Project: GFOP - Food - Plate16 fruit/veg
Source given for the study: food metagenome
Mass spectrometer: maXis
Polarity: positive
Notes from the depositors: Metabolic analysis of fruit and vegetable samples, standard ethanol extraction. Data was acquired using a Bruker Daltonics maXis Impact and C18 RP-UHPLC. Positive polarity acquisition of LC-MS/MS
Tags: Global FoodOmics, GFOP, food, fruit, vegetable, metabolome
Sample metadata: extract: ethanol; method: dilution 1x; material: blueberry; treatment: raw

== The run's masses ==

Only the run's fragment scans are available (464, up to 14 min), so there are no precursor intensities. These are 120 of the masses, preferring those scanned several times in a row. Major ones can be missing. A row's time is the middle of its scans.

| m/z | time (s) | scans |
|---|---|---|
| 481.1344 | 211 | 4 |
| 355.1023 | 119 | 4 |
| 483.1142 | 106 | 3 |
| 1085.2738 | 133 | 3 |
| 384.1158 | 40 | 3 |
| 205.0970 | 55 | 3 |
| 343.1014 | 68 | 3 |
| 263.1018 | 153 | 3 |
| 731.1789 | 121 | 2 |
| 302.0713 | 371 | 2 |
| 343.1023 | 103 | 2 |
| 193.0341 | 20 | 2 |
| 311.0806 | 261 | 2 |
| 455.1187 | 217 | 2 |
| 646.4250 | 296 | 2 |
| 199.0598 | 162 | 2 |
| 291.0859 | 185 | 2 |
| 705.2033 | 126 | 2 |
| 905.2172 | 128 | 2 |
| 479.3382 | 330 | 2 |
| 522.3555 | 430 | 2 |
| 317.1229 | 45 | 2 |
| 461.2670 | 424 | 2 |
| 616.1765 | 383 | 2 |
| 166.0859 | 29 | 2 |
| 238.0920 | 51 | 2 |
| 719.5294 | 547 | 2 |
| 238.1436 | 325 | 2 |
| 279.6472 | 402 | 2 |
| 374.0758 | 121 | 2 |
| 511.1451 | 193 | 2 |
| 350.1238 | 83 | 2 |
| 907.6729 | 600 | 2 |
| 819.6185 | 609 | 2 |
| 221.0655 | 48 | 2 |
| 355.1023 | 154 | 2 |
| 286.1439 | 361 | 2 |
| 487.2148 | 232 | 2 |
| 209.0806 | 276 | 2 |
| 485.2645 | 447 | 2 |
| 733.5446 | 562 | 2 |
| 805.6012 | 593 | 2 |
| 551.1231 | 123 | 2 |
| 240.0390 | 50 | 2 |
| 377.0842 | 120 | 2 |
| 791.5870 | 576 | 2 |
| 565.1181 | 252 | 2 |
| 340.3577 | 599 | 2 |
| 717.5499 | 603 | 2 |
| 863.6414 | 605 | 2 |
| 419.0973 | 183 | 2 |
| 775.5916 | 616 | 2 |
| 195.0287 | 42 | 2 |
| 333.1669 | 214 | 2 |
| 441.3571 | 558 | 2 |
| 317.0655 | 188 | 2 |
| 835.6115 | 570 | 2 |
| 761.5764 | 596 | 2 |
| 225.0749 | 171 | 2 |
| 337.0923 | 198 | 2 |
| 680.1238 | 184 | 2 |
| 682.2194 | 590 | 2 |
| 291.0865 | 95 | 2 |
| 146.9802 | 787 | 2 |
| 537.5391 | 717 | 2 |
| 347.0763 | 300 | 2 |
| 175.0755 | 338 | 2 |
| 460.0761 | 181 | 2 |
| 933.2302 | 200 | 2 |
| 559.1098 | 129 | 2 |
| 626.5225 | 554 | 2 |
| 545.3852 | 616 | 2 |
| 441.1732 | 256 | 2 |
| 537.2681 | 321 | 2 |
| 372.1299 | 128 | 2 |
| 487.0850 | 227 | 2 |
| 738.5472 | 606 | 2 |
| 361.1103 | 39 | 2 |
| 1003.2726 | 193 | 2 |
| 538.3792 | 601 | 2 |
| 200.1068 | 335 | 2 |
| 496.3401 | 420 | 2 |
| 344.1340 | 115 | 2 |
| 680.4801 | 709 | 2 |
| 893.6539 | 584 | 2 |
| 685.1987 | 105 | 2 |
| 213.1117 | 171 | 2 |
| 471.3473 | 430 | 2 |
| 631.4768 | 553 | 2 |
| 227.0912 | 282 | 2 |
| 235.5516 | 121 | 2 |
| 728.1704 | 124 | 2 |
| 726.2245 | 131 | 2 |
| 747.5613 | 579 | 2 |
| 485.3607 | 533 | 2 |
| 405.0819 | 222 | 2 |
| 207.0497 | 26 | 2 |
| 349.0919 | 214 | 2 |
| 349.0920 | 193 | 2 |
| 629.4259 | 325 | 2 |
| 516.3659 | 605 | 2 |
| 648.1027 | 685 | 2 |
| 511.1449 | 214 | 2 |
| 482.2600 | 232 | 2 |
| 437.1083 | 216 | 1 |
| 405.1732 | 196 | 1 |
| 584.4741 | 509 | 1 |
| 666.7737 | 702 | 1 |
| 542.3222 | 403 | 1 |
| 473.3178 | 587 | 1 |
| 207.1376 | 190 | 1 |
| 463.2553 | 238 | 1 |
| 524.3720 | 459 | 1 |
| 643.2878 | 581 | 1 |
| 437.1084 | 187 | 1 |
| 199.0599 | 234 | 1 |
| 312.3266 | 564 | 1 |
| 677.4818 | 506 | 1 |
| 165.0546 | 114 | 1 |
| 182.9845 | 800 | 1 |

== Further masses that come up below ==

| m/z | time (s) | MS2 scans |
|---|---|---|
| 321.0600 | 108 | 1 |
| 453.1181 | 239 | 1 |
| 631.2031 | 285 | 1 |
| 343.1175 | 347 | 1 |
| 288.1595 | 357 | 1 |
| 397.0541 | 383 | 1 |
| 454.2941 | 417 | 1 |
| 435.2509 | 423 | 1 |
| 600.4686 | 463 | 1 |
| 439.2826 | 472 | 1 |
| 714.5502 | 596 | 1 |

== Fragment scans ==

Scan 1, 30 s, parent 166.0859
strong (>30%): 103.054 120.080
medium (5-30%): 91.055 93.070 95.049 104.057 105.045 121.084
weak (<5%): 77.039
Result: [M+H]+ of Phenylalanine (C9H11NO2); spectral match. c1(CC(N)C(=O)O)ccccc1. Compound class: Organic acids and derivatives / Carboxylic acids and derivatives.
Annotated peaks:
  91.055 C7H7+ benzyl/tropylium
  93.070 C7H9+ from *Cc1ccccc1
  95.049 C6H7O+ (loss of C3H5NO)
  103.054 C8H7+ (loss of CH5NO2)
  120.080 C8H10N+ phenylalanine immonium

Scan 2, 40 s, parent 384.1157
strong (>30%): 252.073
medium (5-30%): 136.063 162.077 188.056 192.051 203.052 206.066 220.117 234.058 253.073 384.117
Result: Neutral formula C14H17N5O8 ([M+H]+); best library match S-N6-succinyladenosine, SMILES n1cnc2c(ncn2C2OC(CO)C(O)C2O)c1NC(CC(=O)O)C(=O)O. Class: Nucleosides, nucleotides, and analogues / Purine nucleosides.
Annotated peaks:
  136.063 C7H8N2O+•
  162.077 C7H8N5+
  188.056 C8H6N5O+
  192.051 C7H6N5O2+
  252.073 C9H10N5O4+ from *n1cnc2c(NC(CC(=O)O)C(=O)O)ncnc21
  384.117 precursor

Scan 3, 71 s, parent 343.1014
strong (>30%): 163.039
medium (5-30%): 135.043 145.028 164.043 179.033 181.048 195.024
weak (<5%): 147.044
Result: Likely Caffeic acid hexoside, O=C(C=Cc1ccc(O)c(O)c1)OC1OC(CO)C(O)C(O)C1O or a close isomer (C15H18O9, [M+H]+). Confidence 0.78. Likely class: Cinnamic acids and derivatives.
Annotated peaks:
  145.028 C9H5O2+
  163.039 C9H7O3+
  179.033 C9H7O4+
  181.048 C9H9O4+
Ranked candidates for C15H18O9 [M+H]+:
  Caffeic acid hexoside, O=C(C=Cc1ccc(O)c(O)c1)OC1OC(CO)C(O)C(O)C1O 0.46
  Caffeic acid 3-glucoside, O=C(O)C=Cc1ccc(O)c(OC2OC(CO)C(O)C(O)C2O)c1 0.04
  something else 0.50

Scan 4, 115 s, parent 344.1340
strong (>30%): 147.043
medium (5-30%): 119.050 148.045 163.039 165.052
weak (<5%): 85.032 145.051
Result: Tentatively Coumaroyl Hexoside, O=C(C=Cc1ccc(O)cc1)OC1OC(CO)C(O)C(O)C1O or a related isomer (C15H18O8, [M+NH4]+). Confidence 0.57. Likely class: Cinnamic acids and derivatives.
Annotated peaks:
  147.043 C9H7O2+
  163.039 C9H7O3+

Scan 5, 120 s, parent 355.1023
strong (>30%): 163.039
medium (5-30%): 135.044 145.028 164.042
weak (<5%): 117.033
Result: C16H18O9, seen as [M+H]+. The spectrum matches Chlorogenic Acid, O=C(C=Cc1ccc(O)c(O)c1)OC1CC(O)(C(=O)O)CC(O)C1O (MSI level 2). The isomer Cryptochlorogenic acid (O=C(C=Cc1ccc(O)c(O)c1)OC1C(O)CC(O)(C(=O)O)CC1O) fits about as well. (Organic oxygen compounds > Organooxygen compounds).
Annotated peaks:
  117.033 C8H5O+
  135.044 C8H7O2+
  145.028 C9H5O2+
  163.039 C9H7O3+

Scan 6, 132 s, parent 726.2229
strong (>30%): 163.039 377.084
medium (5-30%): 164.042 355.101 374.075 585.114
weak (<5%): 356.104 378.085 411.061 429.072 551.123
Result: [2M+NH4]+ of C16H18O9; best candidate, uncertain: Chlorogenic Acid, O=C(C=Cc1ccc(O)c(O)c1)OC1CC(O)(C(=O)O)CC(O)C1O. This ion alone may not settle the call. Confidence 0.52.
Annotated peaks:
  163.039 C9H7O3+
  355.101 C16H19O9+
  377.084 C18H17O9+

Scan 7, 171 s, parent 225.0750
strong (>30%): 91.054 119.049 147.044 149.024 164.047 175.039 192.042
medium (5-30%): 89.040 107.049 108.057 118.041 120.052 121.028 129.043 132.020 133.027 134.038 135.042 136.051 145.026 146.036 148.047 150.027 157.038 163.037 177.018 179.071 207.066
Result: Level 2: Sinapic acid | C11H12O5 | [M+H]+ | COc1cc(C=CC(=O)O)cc(OC)c1O. Compound class: Phenylpropanoids and polyketides > Cinnamic acids and derivatives.
Annotated peaks:
  91.054 C7H7+ benzyl/tropylium
  107.049 C7H7O+
  118.041 C8H6O+•
  119.049 C8H7O+
  121.028 C7H5O2+
  147.044 C9H7O2+ coumaroyl acylium
  149.024 C8H5O3+ (loss of C3H8O2)
  164.047 C9H8O3+•
  175.039 C10H7O3+
  177.018 C9H5O4+
  179.071 C10H11O3+ (loss of CH2O2)
  192.042 C10H8O4+•
  207.066 C11H11O4+ (loss of H2O)

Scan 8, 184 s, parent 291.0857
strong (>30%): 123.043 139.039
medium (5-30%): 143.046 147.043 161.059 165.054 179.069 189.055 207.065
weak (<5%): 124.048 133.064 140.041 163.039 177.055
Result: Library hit: epicatechin; C15H14O6; [M+H]+; Oc1cc(O)c2c(c1)OC(c1ccc(O)c(O)c1)C(O)C2. The spectrum does not separate it from 3`,4,4`,5,7-Pentahydroxyflavan (Oc1cc(O)c2c(c1)OC(c1ccc(O)c(O)c1)CC2O). Belongs to Flavonoids.
Annotated peaks:
  123.043 C7H7O2+
  133.064 C9H9O+
  139.039 C7H7O3+
  147.043 C9H7O2+
  161.059 C10H9O2+
  163.039 C9H7O3+
  165.054 C9H9O3+
  177.055 C10H9O3+
  179.069 C10H11O3+
  189.055 C11H9O3+
  207.065 C11H11O4+ (loss of C4H4O2)

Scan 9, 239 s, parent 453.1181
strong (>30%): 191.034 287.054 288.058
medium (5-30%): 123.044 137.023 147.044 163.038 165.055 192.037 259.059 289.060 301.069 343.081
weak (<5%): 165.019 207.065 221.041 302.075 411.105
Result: [M+H]+ of C24H20O9; best candidate, uncertain: Cinchonain-Ib, O=C1CC(c2ccc(O)c(O)c2)c2c(cc(O)c3c2OC(c2ccc(O)c(O)c2)C(O)C3)O1. Confidence 0.62. Likely class: Flavonoids.
Annotated peaks:
  123.044 C7H7O2+
  137.023 C7H5O3+
  147.044 C9H7O2+
  163.038 C9H7O3+
  165.055 C9H9O3+
  191.034 C10H7O4+
  207.065 C11H11O4+
  259.059 C14H11O5+
  287.054 C15H11O6+
  301.069 C16H13O6+
  343.081 C18H15O7+
Ranked candidates for C24H20O9 [M+H]+:
  Cinchonain-Ib, O=C1CC(c2ccc(O)c(O)c2)c2c(cc(O)c3c2OC(c2ccc(O)c(O)c2)C(O)C3)O1 0.62
  cinchonain Id, O=C1CC(c2ccc(O)c(O)c2)c2c(O)cc3c(c2O1)CC(O)C(c1ccc(O)c(O)c1)O3 0.05
  O=C1CC(c2ccc(O)c(O)c2)c2c(cc3c(c2O)CC(O)C(c2ccc(O)c(O)c2)O3)O1 0.04
  something else 0.29

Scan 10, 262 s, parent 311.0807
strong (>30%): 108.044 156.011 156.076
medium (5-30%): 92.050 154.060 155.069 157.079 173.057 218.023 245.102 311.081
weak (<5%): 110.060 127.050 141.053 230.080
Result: [M+H]+ of C12H14N4O4S, probably Sulfadimethoxine, COc1cc(NS(=O)(=O)c2ccc(N)cc2)nc(OC)n1. Confidence 0.79. Likely class: Benzene and substituted derivatives.
Annotated peaks:
  92.050 C6H6N+ from *c1ccc(N)cc1
  108.044 C6H6NO+
  110.060 C6H8NO+
  127.050 C5H7N2O2+
  154.060 C6H8N3O2+ from *Nc1cc(OC)nc(OC)n1
  156.011 C6H6NO2S+ from *S(=O)(=O)c1ccc(N)cc1
  156.076 C6H10N3O2+ from *Nc1cc(OC)nc(OC)n1
  218.023 C6H8N3O4S+ from *S(=O)(=O)Nc1cc(OC)nc(OC)n1
  245.102 C12H13N4O2+ (loss of H2O2S)
  311.081 precursor
Ranked candidates for C12H14N4O4S [M+H]+:
  Sulfadimethoxine, COc1cc(NS(=O)(=O)c2ccc(N)cc2)nc(OC)n1 0.79
  sulphamoprine, COc1cc(OC)nc(NS(=O)(=O)c2ccc(N)cc2)n1 0.09
  Sulfadoxine, COc1ncnc(NS(=O)(=O)c2ccc(N)cc2)c1OC 0.05
  something else 0.07

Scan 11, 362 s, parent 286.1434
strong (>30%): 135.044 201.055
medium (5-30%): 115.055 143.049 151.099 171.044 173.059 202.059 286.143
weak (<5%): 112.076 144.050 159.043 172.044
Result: [M+H]+ of Piperine (C17H19NO3); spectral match. O=C(C=CC=Cc1ccc2c(c1)OCO2)N1CCCCC1 Isomers are not excluded. (Alkaloids and derivatives).
Annotated peaks:
  112.076 C6H10NO+ from *C(=O)N1CCCCC1
  115.055 C9H7+
  135.044 C8H7O2+
  143.049 C10H7O+
  171.044 C11H7O2+
  173.059 C11H9O2+ from *C=CC=Cc1ccc2c(c1)OCO2
  201.055 C12H9O3+ from *C(=O)C=CC=Cc1ccc2c(c1)OCO2
  286.143 precursor

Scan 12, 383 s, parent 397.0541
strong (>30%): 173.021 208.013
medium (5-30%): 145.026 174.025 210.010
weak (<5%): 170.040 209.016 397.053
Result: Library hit: Fluopyram; C16H11ClF6N2O; [M+H]+; O=C(NCCc1ncc(C(F)(F)F)cc1Cl)c1ccccc1C(F)(F)F. Belongs to Benzenoids / Benzene and substituted derivatives.
Annotated peaks:
  145.026 C7H4F3+ from *c1ccccc1C(F)(F)F
  170.040 C11H5FN+
  173.021 C8H4F3O+ from *C(=O)c1ccccc1C(F)(F)F
  208.013 C8H6ClF3N+ from *CCc1ncc(C(F)(F)F)cc1Cl
  397.053 precursor

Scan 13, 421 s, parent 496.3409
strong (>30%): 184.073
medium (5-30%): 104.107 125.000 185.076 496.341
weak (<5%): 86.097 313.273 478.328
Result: LPC 16:0, C24H50NO7P, [M+H]+; lysophosphatidylcholine by its class-specific fragments. Branching and the place of the chain on the backbone are not determined.
Annotated peaks:
  104.107 C5H14NO+
  125.000 C2H6O4P+
  184.073 C5H15NO4P+
  313.273 C19H37O3+
  478.328 C24H49NO6P+ (loss of H2O)
  496.341 precursor

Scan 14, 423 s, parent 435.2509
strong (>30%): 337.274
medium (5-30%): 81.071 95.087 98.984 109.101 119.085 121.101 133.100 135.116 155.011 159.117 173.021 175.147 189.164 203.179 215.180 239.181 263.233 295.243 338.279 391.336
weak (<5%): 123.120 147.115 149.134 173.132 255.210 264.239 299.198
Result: A weak lead: LPA 18:2, C21H39O7P, [M+H]+. Confidence 0.55.
Annotated peaks:
  98.984 H4O4P+
  109.101 C8H13+
  119.085 C9H11+
  121.101 C9H13+
  133.100 C10H13+
  135.116 C10H15+
  155.011 C3H8O5P+
  159.117 C12H15+
  173.021 C3H10O6P+
  173.132 C13H17+
  189.164 C14H21+
  203.179 C15H23+
  215.180 C16H23+
  255.210 C19H27+
  299.198 C13H32O5P+
  337.274 C21H37O3+ (loss of H3PO4)

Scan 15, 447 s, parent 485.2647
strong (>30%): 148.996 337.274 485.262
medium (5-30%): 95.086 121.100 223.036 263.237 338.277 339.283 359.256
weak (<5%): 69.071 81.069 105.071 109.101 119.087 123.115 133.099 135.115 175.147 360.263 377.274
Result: Tentatively CCCCCC=CCC=CCCCCCCCC(=O)OCC(O)COP(=O)(O)OCC or a related isomer (C23H43O7P, [M+Na]+). Confidence 0.52. Likely class: Glycerophospholipids.
Annotated peaks:
  81.069 C6H9+
  95.086 C7H11+
  109.101 C8H13+
  121.100 C9H13+
  148.996 C2H7NaO4P+
  263.237 C18H31O+
  337.274 C21H37O3+
  359.256 C21H36NaO3+
  485.262 precursor
Ranked candidates for C23H43O7P [M+Na]+:
  CCCCCC=CCC=CCCCCCCCC(=O)OCC(O)COP(=O)(O)OCC 0.35
  CCCCCC=CCC=CCCCCCCCC(=O)OCC(O)COP(=O)(OC)OC (in silico) 0.07
  something else 0.58

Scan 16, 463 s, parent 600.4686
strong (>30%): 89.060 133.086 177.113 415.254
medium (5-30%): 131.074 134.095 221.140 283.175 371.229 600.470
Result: Likely Polidocanol, CCCCCCCCCCCCOCCOCCOCCOCCOCCOCCOCCOCCOCCO or a close isomer (C30H62O10, [M+NH4]+). Confidence 0.72. Likely class: Organooxygen compounds.
Annotated peaks:
  89.060 C4H9O2+
  133.086 C6H13O3+
  177.113 C8H17O4+
  221.140 C13H19NO2+•
  283.175 C12H27O7+
  415.254 C18H39O10+
  600.470 precursor

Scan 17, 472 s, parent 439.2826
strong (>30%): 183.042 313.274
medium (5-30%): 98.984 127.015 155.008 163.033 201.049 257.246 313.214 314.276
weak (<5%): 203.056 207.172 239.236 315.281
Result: Tentatively CCCCCCCCCCCCCCCC(=O)OCC(O)COP(=O)(O)OCC or a related isomer (C21H43O7P, [M+H]+). Confidence 0.69. Likely class: Glycerophospholipids.
Annotated peaks:
  98.984 H4O4P+
  127.015 C2H8O4P+
  183.042 C5H12O5P+
  239.236 C16H31O+
  257.246 C16H33O2+
  313.214 C14H34O5P+
  313.274 C19H37O3+

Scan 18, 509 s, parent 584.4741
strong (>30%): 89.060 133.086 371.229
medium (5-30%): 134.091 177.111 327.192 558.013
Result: Tentatively CCCCCCCCCCCCCCOCCOCCOCCOCCOCCOCCOCCOCCO or a related isomer (C30H62O9, [M+NH4]+). Confidence 0.58. Likely class: Organooxygen compounds.
Annotated peaks:
  89.060 C4H9O2+
  133.086 C6H13O3+
  177.111 C8H17O4+

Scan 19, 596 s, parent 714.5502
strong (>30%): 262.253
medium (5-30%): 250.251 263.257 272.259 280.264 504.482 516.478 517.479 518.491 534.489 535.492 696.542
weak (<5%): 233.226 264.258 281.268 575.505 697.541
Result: A weak lead: HexCer 34:2;O3, C40H75NO9, [M+H]+. Confidence 0.53.
Annotated peaks:
  233.226 C17H29+
  250.251 C17H32N+
  262.253 C18H32N+
  272.259 C16H34NO2+
  280.264 C18H34NO+
  516.478 C34H62NO2+
  518.491 C34H64NO2+
  534.489 C34H64NO3+
  575.505 C37H67O4+
  696.542 C40H74NO8+ (loss of H2O)

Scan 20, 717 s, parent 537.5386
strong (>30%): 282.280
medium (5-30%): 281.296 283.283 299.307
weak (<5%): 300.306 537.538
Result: Tentatively N-[2-(hexadecanoylamino)ethyl]hexadecanamide, CCCCCCCCCCCCCCCC(=O)NCCNC(=O)CCCCCCCCCCCCCCC or a related isomer (C34H68N2O2, [M+H]+). Confidence 0.64. Likely class: Fatty Acyls.
Annotated peaks:
  281.296 C18H37N2+
  282.280 C18H36NO+
  299.307 C18H39N2O+
  537.538 precursor

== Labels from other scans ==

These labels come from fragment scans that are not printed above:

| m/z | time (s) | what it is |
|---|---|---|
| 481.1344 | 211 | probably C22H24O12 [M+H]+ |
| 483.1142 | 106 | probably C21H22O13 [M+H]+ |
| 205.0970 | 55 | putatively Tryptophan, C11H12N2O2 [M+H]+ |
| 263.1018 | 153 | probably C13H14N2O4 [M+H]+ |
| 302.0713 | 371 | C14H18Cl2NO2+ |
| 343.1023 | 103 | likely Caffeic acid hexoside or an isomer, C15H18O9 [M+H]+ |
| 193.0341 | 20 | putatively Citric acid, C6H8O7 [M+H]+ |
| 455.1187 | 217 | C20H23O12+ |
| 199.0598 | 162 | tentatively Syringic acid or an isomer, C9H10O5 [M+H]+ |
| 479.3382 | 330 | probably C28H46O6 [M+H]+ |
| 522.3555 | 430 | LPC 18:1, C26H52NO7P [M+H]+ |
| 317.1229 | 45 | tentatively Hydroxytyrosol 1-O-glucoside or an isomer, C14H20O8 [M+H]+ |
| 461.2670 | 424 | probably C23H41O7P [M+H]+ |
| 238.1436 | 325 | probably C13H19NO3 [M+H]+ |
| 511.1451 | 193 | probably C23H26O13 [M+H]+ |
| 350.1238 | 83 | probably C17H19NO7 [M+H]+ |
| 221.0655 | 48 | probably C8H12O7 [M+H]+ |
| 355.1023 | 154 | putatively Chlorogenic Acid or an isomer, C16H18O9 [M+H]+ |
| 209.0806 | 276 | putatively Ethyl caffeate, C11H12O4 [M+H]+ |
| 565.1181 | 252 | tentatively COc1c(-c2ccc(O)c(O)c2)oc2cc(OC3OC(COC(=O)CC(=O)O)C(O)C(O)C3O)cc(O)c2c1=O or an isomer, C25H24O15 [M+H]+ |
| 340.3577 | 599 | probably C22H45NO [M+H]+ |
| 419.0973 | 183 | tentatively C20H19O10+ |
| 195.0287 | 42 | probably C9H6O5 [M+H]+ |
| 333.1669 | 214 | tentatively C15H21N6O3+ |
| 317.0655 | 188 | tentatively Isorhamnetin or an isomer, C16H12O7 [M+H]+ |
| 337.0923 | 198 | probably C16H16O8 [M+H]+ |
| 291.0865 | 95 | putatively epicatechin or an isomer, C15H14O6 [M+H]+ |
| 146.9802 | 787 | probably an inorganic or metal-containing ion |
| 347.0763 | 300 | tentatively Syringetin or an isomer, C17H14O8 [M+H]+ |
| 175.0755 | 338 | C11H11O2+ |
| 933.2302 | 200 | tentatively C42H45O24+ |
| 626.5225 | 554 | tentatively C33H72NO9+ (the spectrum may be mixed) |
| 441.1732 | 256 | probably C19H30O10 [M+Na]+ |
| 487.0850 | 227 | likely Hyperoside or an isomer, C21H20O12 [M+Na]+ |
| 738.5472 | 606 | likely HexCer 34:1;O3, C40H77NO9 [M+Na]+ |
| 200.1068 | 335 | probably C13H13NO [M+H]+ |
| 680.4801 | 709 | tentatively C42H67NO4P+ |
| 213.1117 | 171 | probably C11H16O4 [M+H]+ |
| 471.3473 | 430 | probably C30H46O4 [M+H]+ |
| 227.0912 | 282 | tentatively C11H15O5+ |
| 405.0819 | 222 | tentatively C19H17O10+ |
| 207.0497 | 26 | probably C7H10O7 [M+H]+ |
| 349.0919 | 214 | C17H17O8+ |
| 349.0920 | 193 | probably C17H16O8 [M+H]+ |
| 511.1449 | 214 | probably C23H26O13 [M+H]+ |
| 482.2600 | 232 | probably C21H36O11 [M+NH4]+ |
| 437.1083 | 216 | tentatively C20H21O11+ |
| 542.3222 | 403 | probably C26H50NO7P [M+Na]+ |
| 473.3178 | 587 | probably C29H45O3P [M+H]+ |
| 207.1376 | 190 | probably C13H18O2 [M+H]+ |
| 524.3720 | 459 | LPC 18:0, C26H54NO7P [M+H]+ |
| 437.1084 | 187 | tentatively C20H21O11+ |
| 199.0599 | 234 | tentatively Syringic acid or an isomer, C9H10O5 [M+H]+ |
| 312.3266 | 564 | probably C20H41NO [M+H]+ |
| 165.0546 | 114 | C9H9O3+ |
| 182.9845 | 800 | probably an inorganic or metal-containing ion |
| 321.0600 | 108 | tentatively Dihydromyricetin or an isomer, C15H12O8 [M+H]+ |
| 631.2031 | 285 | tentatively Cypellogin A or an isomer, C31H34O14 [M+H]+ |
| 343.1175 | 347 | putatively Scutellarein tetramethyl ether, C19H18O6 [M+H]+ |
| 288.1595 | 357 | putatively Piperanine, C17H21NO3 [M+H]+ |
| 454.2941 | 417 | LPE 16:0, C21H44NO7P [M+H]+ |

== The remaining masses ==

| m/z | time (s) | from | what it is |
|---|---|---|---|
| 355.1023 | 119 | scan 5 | putatively Chlorogenic Acid or an isomer, C16H18O9 [M+H]+ |
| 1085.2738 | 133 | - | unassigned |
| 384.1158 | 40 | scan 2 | putatively S-N6-succinyladenosine, C14H17N5O8 [M+H]+ |
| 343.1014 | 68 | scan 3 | likely Caffeic acid hexoside or an isomer, C15H18O9 [M+H]+ |
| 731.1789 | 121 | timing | probably [2M+Na]+ of the molecule that gives 355.1023 (putatively Chlorogenic Acid or an isomer) |
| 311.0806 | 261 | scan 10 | likely Sulfadimethoxine, C12H14N4O4S [M+H]+, often an added standard |
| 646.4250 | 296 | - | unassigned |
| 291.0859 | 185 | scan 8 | putatively epicatechin or an isomer, C15H14O6 [M+H]+ |
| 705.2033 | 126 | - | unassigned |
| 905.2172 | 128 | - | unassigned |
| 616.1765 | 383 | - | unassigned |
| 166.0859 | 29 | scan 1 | putatively Phenylalanine, C9H11NO2 [M+H]+ |
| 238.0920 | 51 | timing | probably [M+NH4]+ of the molecule that gives 221.0655 (C8H12O7) |
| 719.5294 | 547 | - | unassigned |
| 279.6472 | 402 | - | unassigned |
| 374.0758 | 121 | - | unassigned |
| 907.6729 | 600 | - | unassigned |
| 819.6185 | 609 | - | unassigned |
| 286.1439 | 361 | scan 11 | putatively Piperine, C17H19NO3 [M+H]+ |
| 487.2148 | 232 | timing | probably [M+Na]+ of the molecule that gives 482.2600 (C21H36O11) |
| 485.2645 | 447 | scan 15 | tentatively CCCCCC=CCC=CCCCCCCCC(=O)OCC(O)COP(=O)(O)OCC or an isomer, C23H43O7P [M+Na]+ |
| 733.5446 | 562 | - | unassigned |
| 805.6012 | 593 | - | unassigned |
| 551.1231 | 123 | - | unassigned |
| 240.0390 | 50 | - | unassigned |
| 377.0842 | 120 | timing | probably [M+Na]+ of the molecule that gives 355.1023 (putatively Chlorogenic Acid or an isomer) |
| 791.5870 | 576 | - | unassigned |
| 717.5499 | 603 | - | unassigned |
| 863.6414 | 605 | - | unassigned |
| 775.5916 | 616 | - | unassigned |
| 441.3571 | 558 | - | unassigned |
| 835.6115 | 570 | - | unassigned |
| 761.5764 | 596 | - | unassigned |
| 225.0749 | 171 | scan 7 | putatively Sinapic acid, C11H12O5 [M+H]+ |
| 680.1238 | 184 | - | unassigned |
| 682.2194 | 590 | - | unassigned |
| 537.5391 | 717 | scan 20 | tentatively N-[2-(hexadecanoylamino)ethyl]hexadecanamide or an isomer, C34H68N2O2 [M+H]+, usually a lab contaminant |
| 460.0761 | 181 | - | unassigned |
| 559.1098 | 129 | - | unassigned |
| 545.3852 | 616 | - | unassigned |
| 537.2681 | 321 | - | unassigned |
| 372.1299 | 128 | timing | probably [M+NH4]+ of the molecule that gives 726.2245 (tentatively Chlorogenic Acid) |
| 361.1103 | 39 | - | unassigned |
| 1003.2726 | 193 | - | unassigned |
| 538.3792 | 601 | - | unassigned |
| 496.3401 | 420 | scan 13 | LPC 16:0, C24H50NO7P [M+H]+ |
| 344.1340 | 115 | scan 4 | tentatively Coumaroyl Hexoside or an isomer, C15H18O8 [M+NH4]+ |
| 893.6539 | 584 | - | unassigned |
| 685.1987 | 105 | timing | probably [2M+H]+ of the molecule that gives 343.1023 (likely Caffeic acid hexoside or an isomer) |
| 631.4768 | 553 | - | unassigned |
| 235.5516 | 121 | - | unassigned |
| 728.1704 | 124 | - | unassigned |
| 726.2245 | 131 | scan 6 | tentatively Chlorogenic Acid, C16H18O9 [2M+NH4]+ |
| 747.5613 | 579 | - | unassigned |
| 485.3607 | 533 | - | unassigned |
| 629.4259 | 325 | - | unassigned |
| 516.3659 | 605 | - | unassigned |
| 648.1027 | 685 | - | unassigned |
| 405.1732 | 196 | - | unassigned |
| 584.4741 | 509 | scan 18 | tentatively CCCCCCCCCCCCCCOCCOCCOCCOCCOCCOCCOCCOCCO or an isomer, C30H62O9 [M+NH4]+, usually a lab contaminant |
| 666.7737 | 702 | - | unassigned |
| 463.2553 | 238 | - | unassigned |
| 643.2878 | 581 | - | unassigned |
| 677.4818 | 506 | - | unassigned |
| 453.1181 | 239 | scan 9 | tentatively Cinchonain-Ib, C24H20O9 [M+H]+ |
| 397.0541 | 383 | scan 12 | putatively Fluopyram, C16H11ClF6N2O [M+H]+ |
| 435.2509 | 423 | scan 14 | tentatively LPA 18:2, C21H39O7P [M+H]+ |
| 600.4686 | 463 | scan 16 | likely Polidocanol or an isomer, C30H62O10 [M+NH4]+, usually a lab contaminant |
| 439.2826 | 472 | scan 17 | tentatively CCCCCCCCCCCCCCCC(=O)OCC(O)COP(=O)(O)OCC or an isomer, C21H43O7P [M+H]+ |
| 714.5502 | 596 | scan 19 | tentatively HexCer 34:2;O3, C40H75NO9 [M+H]+ |

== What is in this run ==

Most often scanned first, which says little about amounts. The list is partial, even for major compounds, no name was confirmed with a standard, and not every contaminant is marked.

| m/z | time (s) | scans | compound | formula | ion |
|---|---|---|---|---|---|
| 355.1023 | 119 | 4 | putatively Chlorogenic Acid or an isomer | C16H18O9 | [M+H]+ |
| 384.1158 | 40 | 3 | putatively S-N6-succinyladenosine | C14H17N5O8 | [M+H]+ |
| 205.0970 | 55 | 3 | putatively Tryptophan | C11H12N2O2 | [M+H]+ |
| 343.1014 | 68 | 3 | likely Caffeic acid hexoside or an isomer | C15H18O9 | [M+H]+ |
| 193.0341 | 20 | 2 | putatively Citric acid | C6H8O7 | [M+H]+ |
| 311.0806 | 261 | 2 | likely Sulfadimethoxine, often an added standard | C12H14N4O4S | [M+H]+ |
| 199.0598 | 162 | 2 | tentatively Syringic acid or an isomer | C9H10O5 | [M+H]+ |
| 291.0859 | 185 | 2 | putatively epicatechin or an isomer | C15H14O6 | [M+H]+ |
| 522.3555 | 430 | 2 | LPC 18:1 | C26H52NO7P | [M+H]+ |
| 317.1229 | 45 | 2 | tentatively Hydroxytyrosol 1-O-glucoside or an isomer | C14H20O8 | [M+H]+ |
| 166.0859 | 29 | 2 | putatively Phenylalanine | C9H11NO2 | [M+H]+ |
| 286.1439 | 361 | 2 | putatively Piperine | C17H19NO3 | [M+H]+ |
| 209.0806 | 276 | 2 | putatively Ethyl caffeate | C11H12O4 | [M+H]+ |
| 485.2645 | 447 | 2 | tentatively CCCCCC=CCC=CCCCCCCCC(=O)OCC(O)COP(=O)(O)OCC or an isomer | C23H43O7P | [M+Na]+ |
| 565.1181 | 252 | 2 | tentatively COc1c(-c2ccc(O)c(O)c2)oc2cc(OC3OC(COC(=O)CC(=O)O)C(O)C(O)C3O)cc(O)c2c1=O or an isomer | C25H24O15 | [M+H]+ |
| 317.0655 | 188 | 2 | tentatively Isorhamnetin or an isomer | C16H12O7 | [M+H]+ |
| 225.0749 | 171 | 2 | putatively Sinapic acid | C11H12O5 | [M+H]+ |
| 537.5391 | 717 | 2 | tentatively N-[2-(hexadecanoylamino)ethyl]hexadecanamide or an isomer, usually a lab contaminant | C34H68N2O2 | [M+H]+ |
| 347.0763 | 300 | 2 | tentatively Syringetin or an isomer | C17H14O8 | [M+H]+ |
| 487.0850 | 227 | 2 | likely Hyperoside or an isomer | C21H20O12 | [M+Na]+ |
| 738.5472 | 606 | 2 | likely HexCer 34:1;O3 | C40H77NO9 | [M+Na]+ |
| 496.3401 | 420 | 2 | LPC 16:0 | C24H50NO7P | [M+H]+ |
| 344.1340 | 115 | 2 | tentatively Coumaroyl Hexoside or an isomer | C15H18O8 | [M+NH4]+ |
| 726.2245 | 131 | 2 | tentatively Chlorogenic Acid | C16H18O9 | [2M+NH4]+ |
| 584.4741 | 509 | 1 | tentatively CCCCCCCCCCCCCCOCCOCCOCCOCCOCCOCCOCCOCCO or an isomer, usually a lab contaminant | C30H62O9 | [M+NH4]+ |
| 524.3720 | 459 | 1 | LPC 18:0 | C26H54NO7P | [M+H]+ |
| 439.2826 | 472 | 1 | tentatively CCCCCCCCCCCCCCCC(=O)OCC(O)COP(=O)(O)OCC or an isomer | C21H43O7P | [M+H]+ |
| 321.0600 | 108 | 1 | tentatively Dihydromyricetin or an isomer | C15H12O8 | [M+H]+ |
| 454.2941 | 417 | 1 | LPE 16:0 | C21H44NO7P | [M+H]+ |
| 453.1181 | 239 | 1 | tentatively Cinchonain-Ib | C24H20O9 | [M+H]+ |
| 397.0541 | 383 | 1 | putatively Fluopyram | C16H11ClF6N2O | [M+H]+ |
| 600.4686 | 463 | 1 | likely Polidocanol or an isomer, usually a lab contaminant | C30H62O10 | [M+NH4]+ |
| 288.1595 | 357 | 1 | putatively Piperanine | C17H21NO3 | [M+H]+ |
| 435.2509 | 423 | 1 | tentatively LPA 18:2 | C21H39O7P | [M+H]+ |
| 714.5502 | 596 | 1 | tentatively HexCer 34:2;O3 | C40H75NO9 | [M+H]+ |
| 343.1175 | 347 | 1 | putatively Scutellarein tetramethyl ether | C19H18O6 | [M+H]+ |
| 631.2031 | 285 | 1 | tentatively Cypellogin A or an isomer | C31H34O14 | [M+H]+ |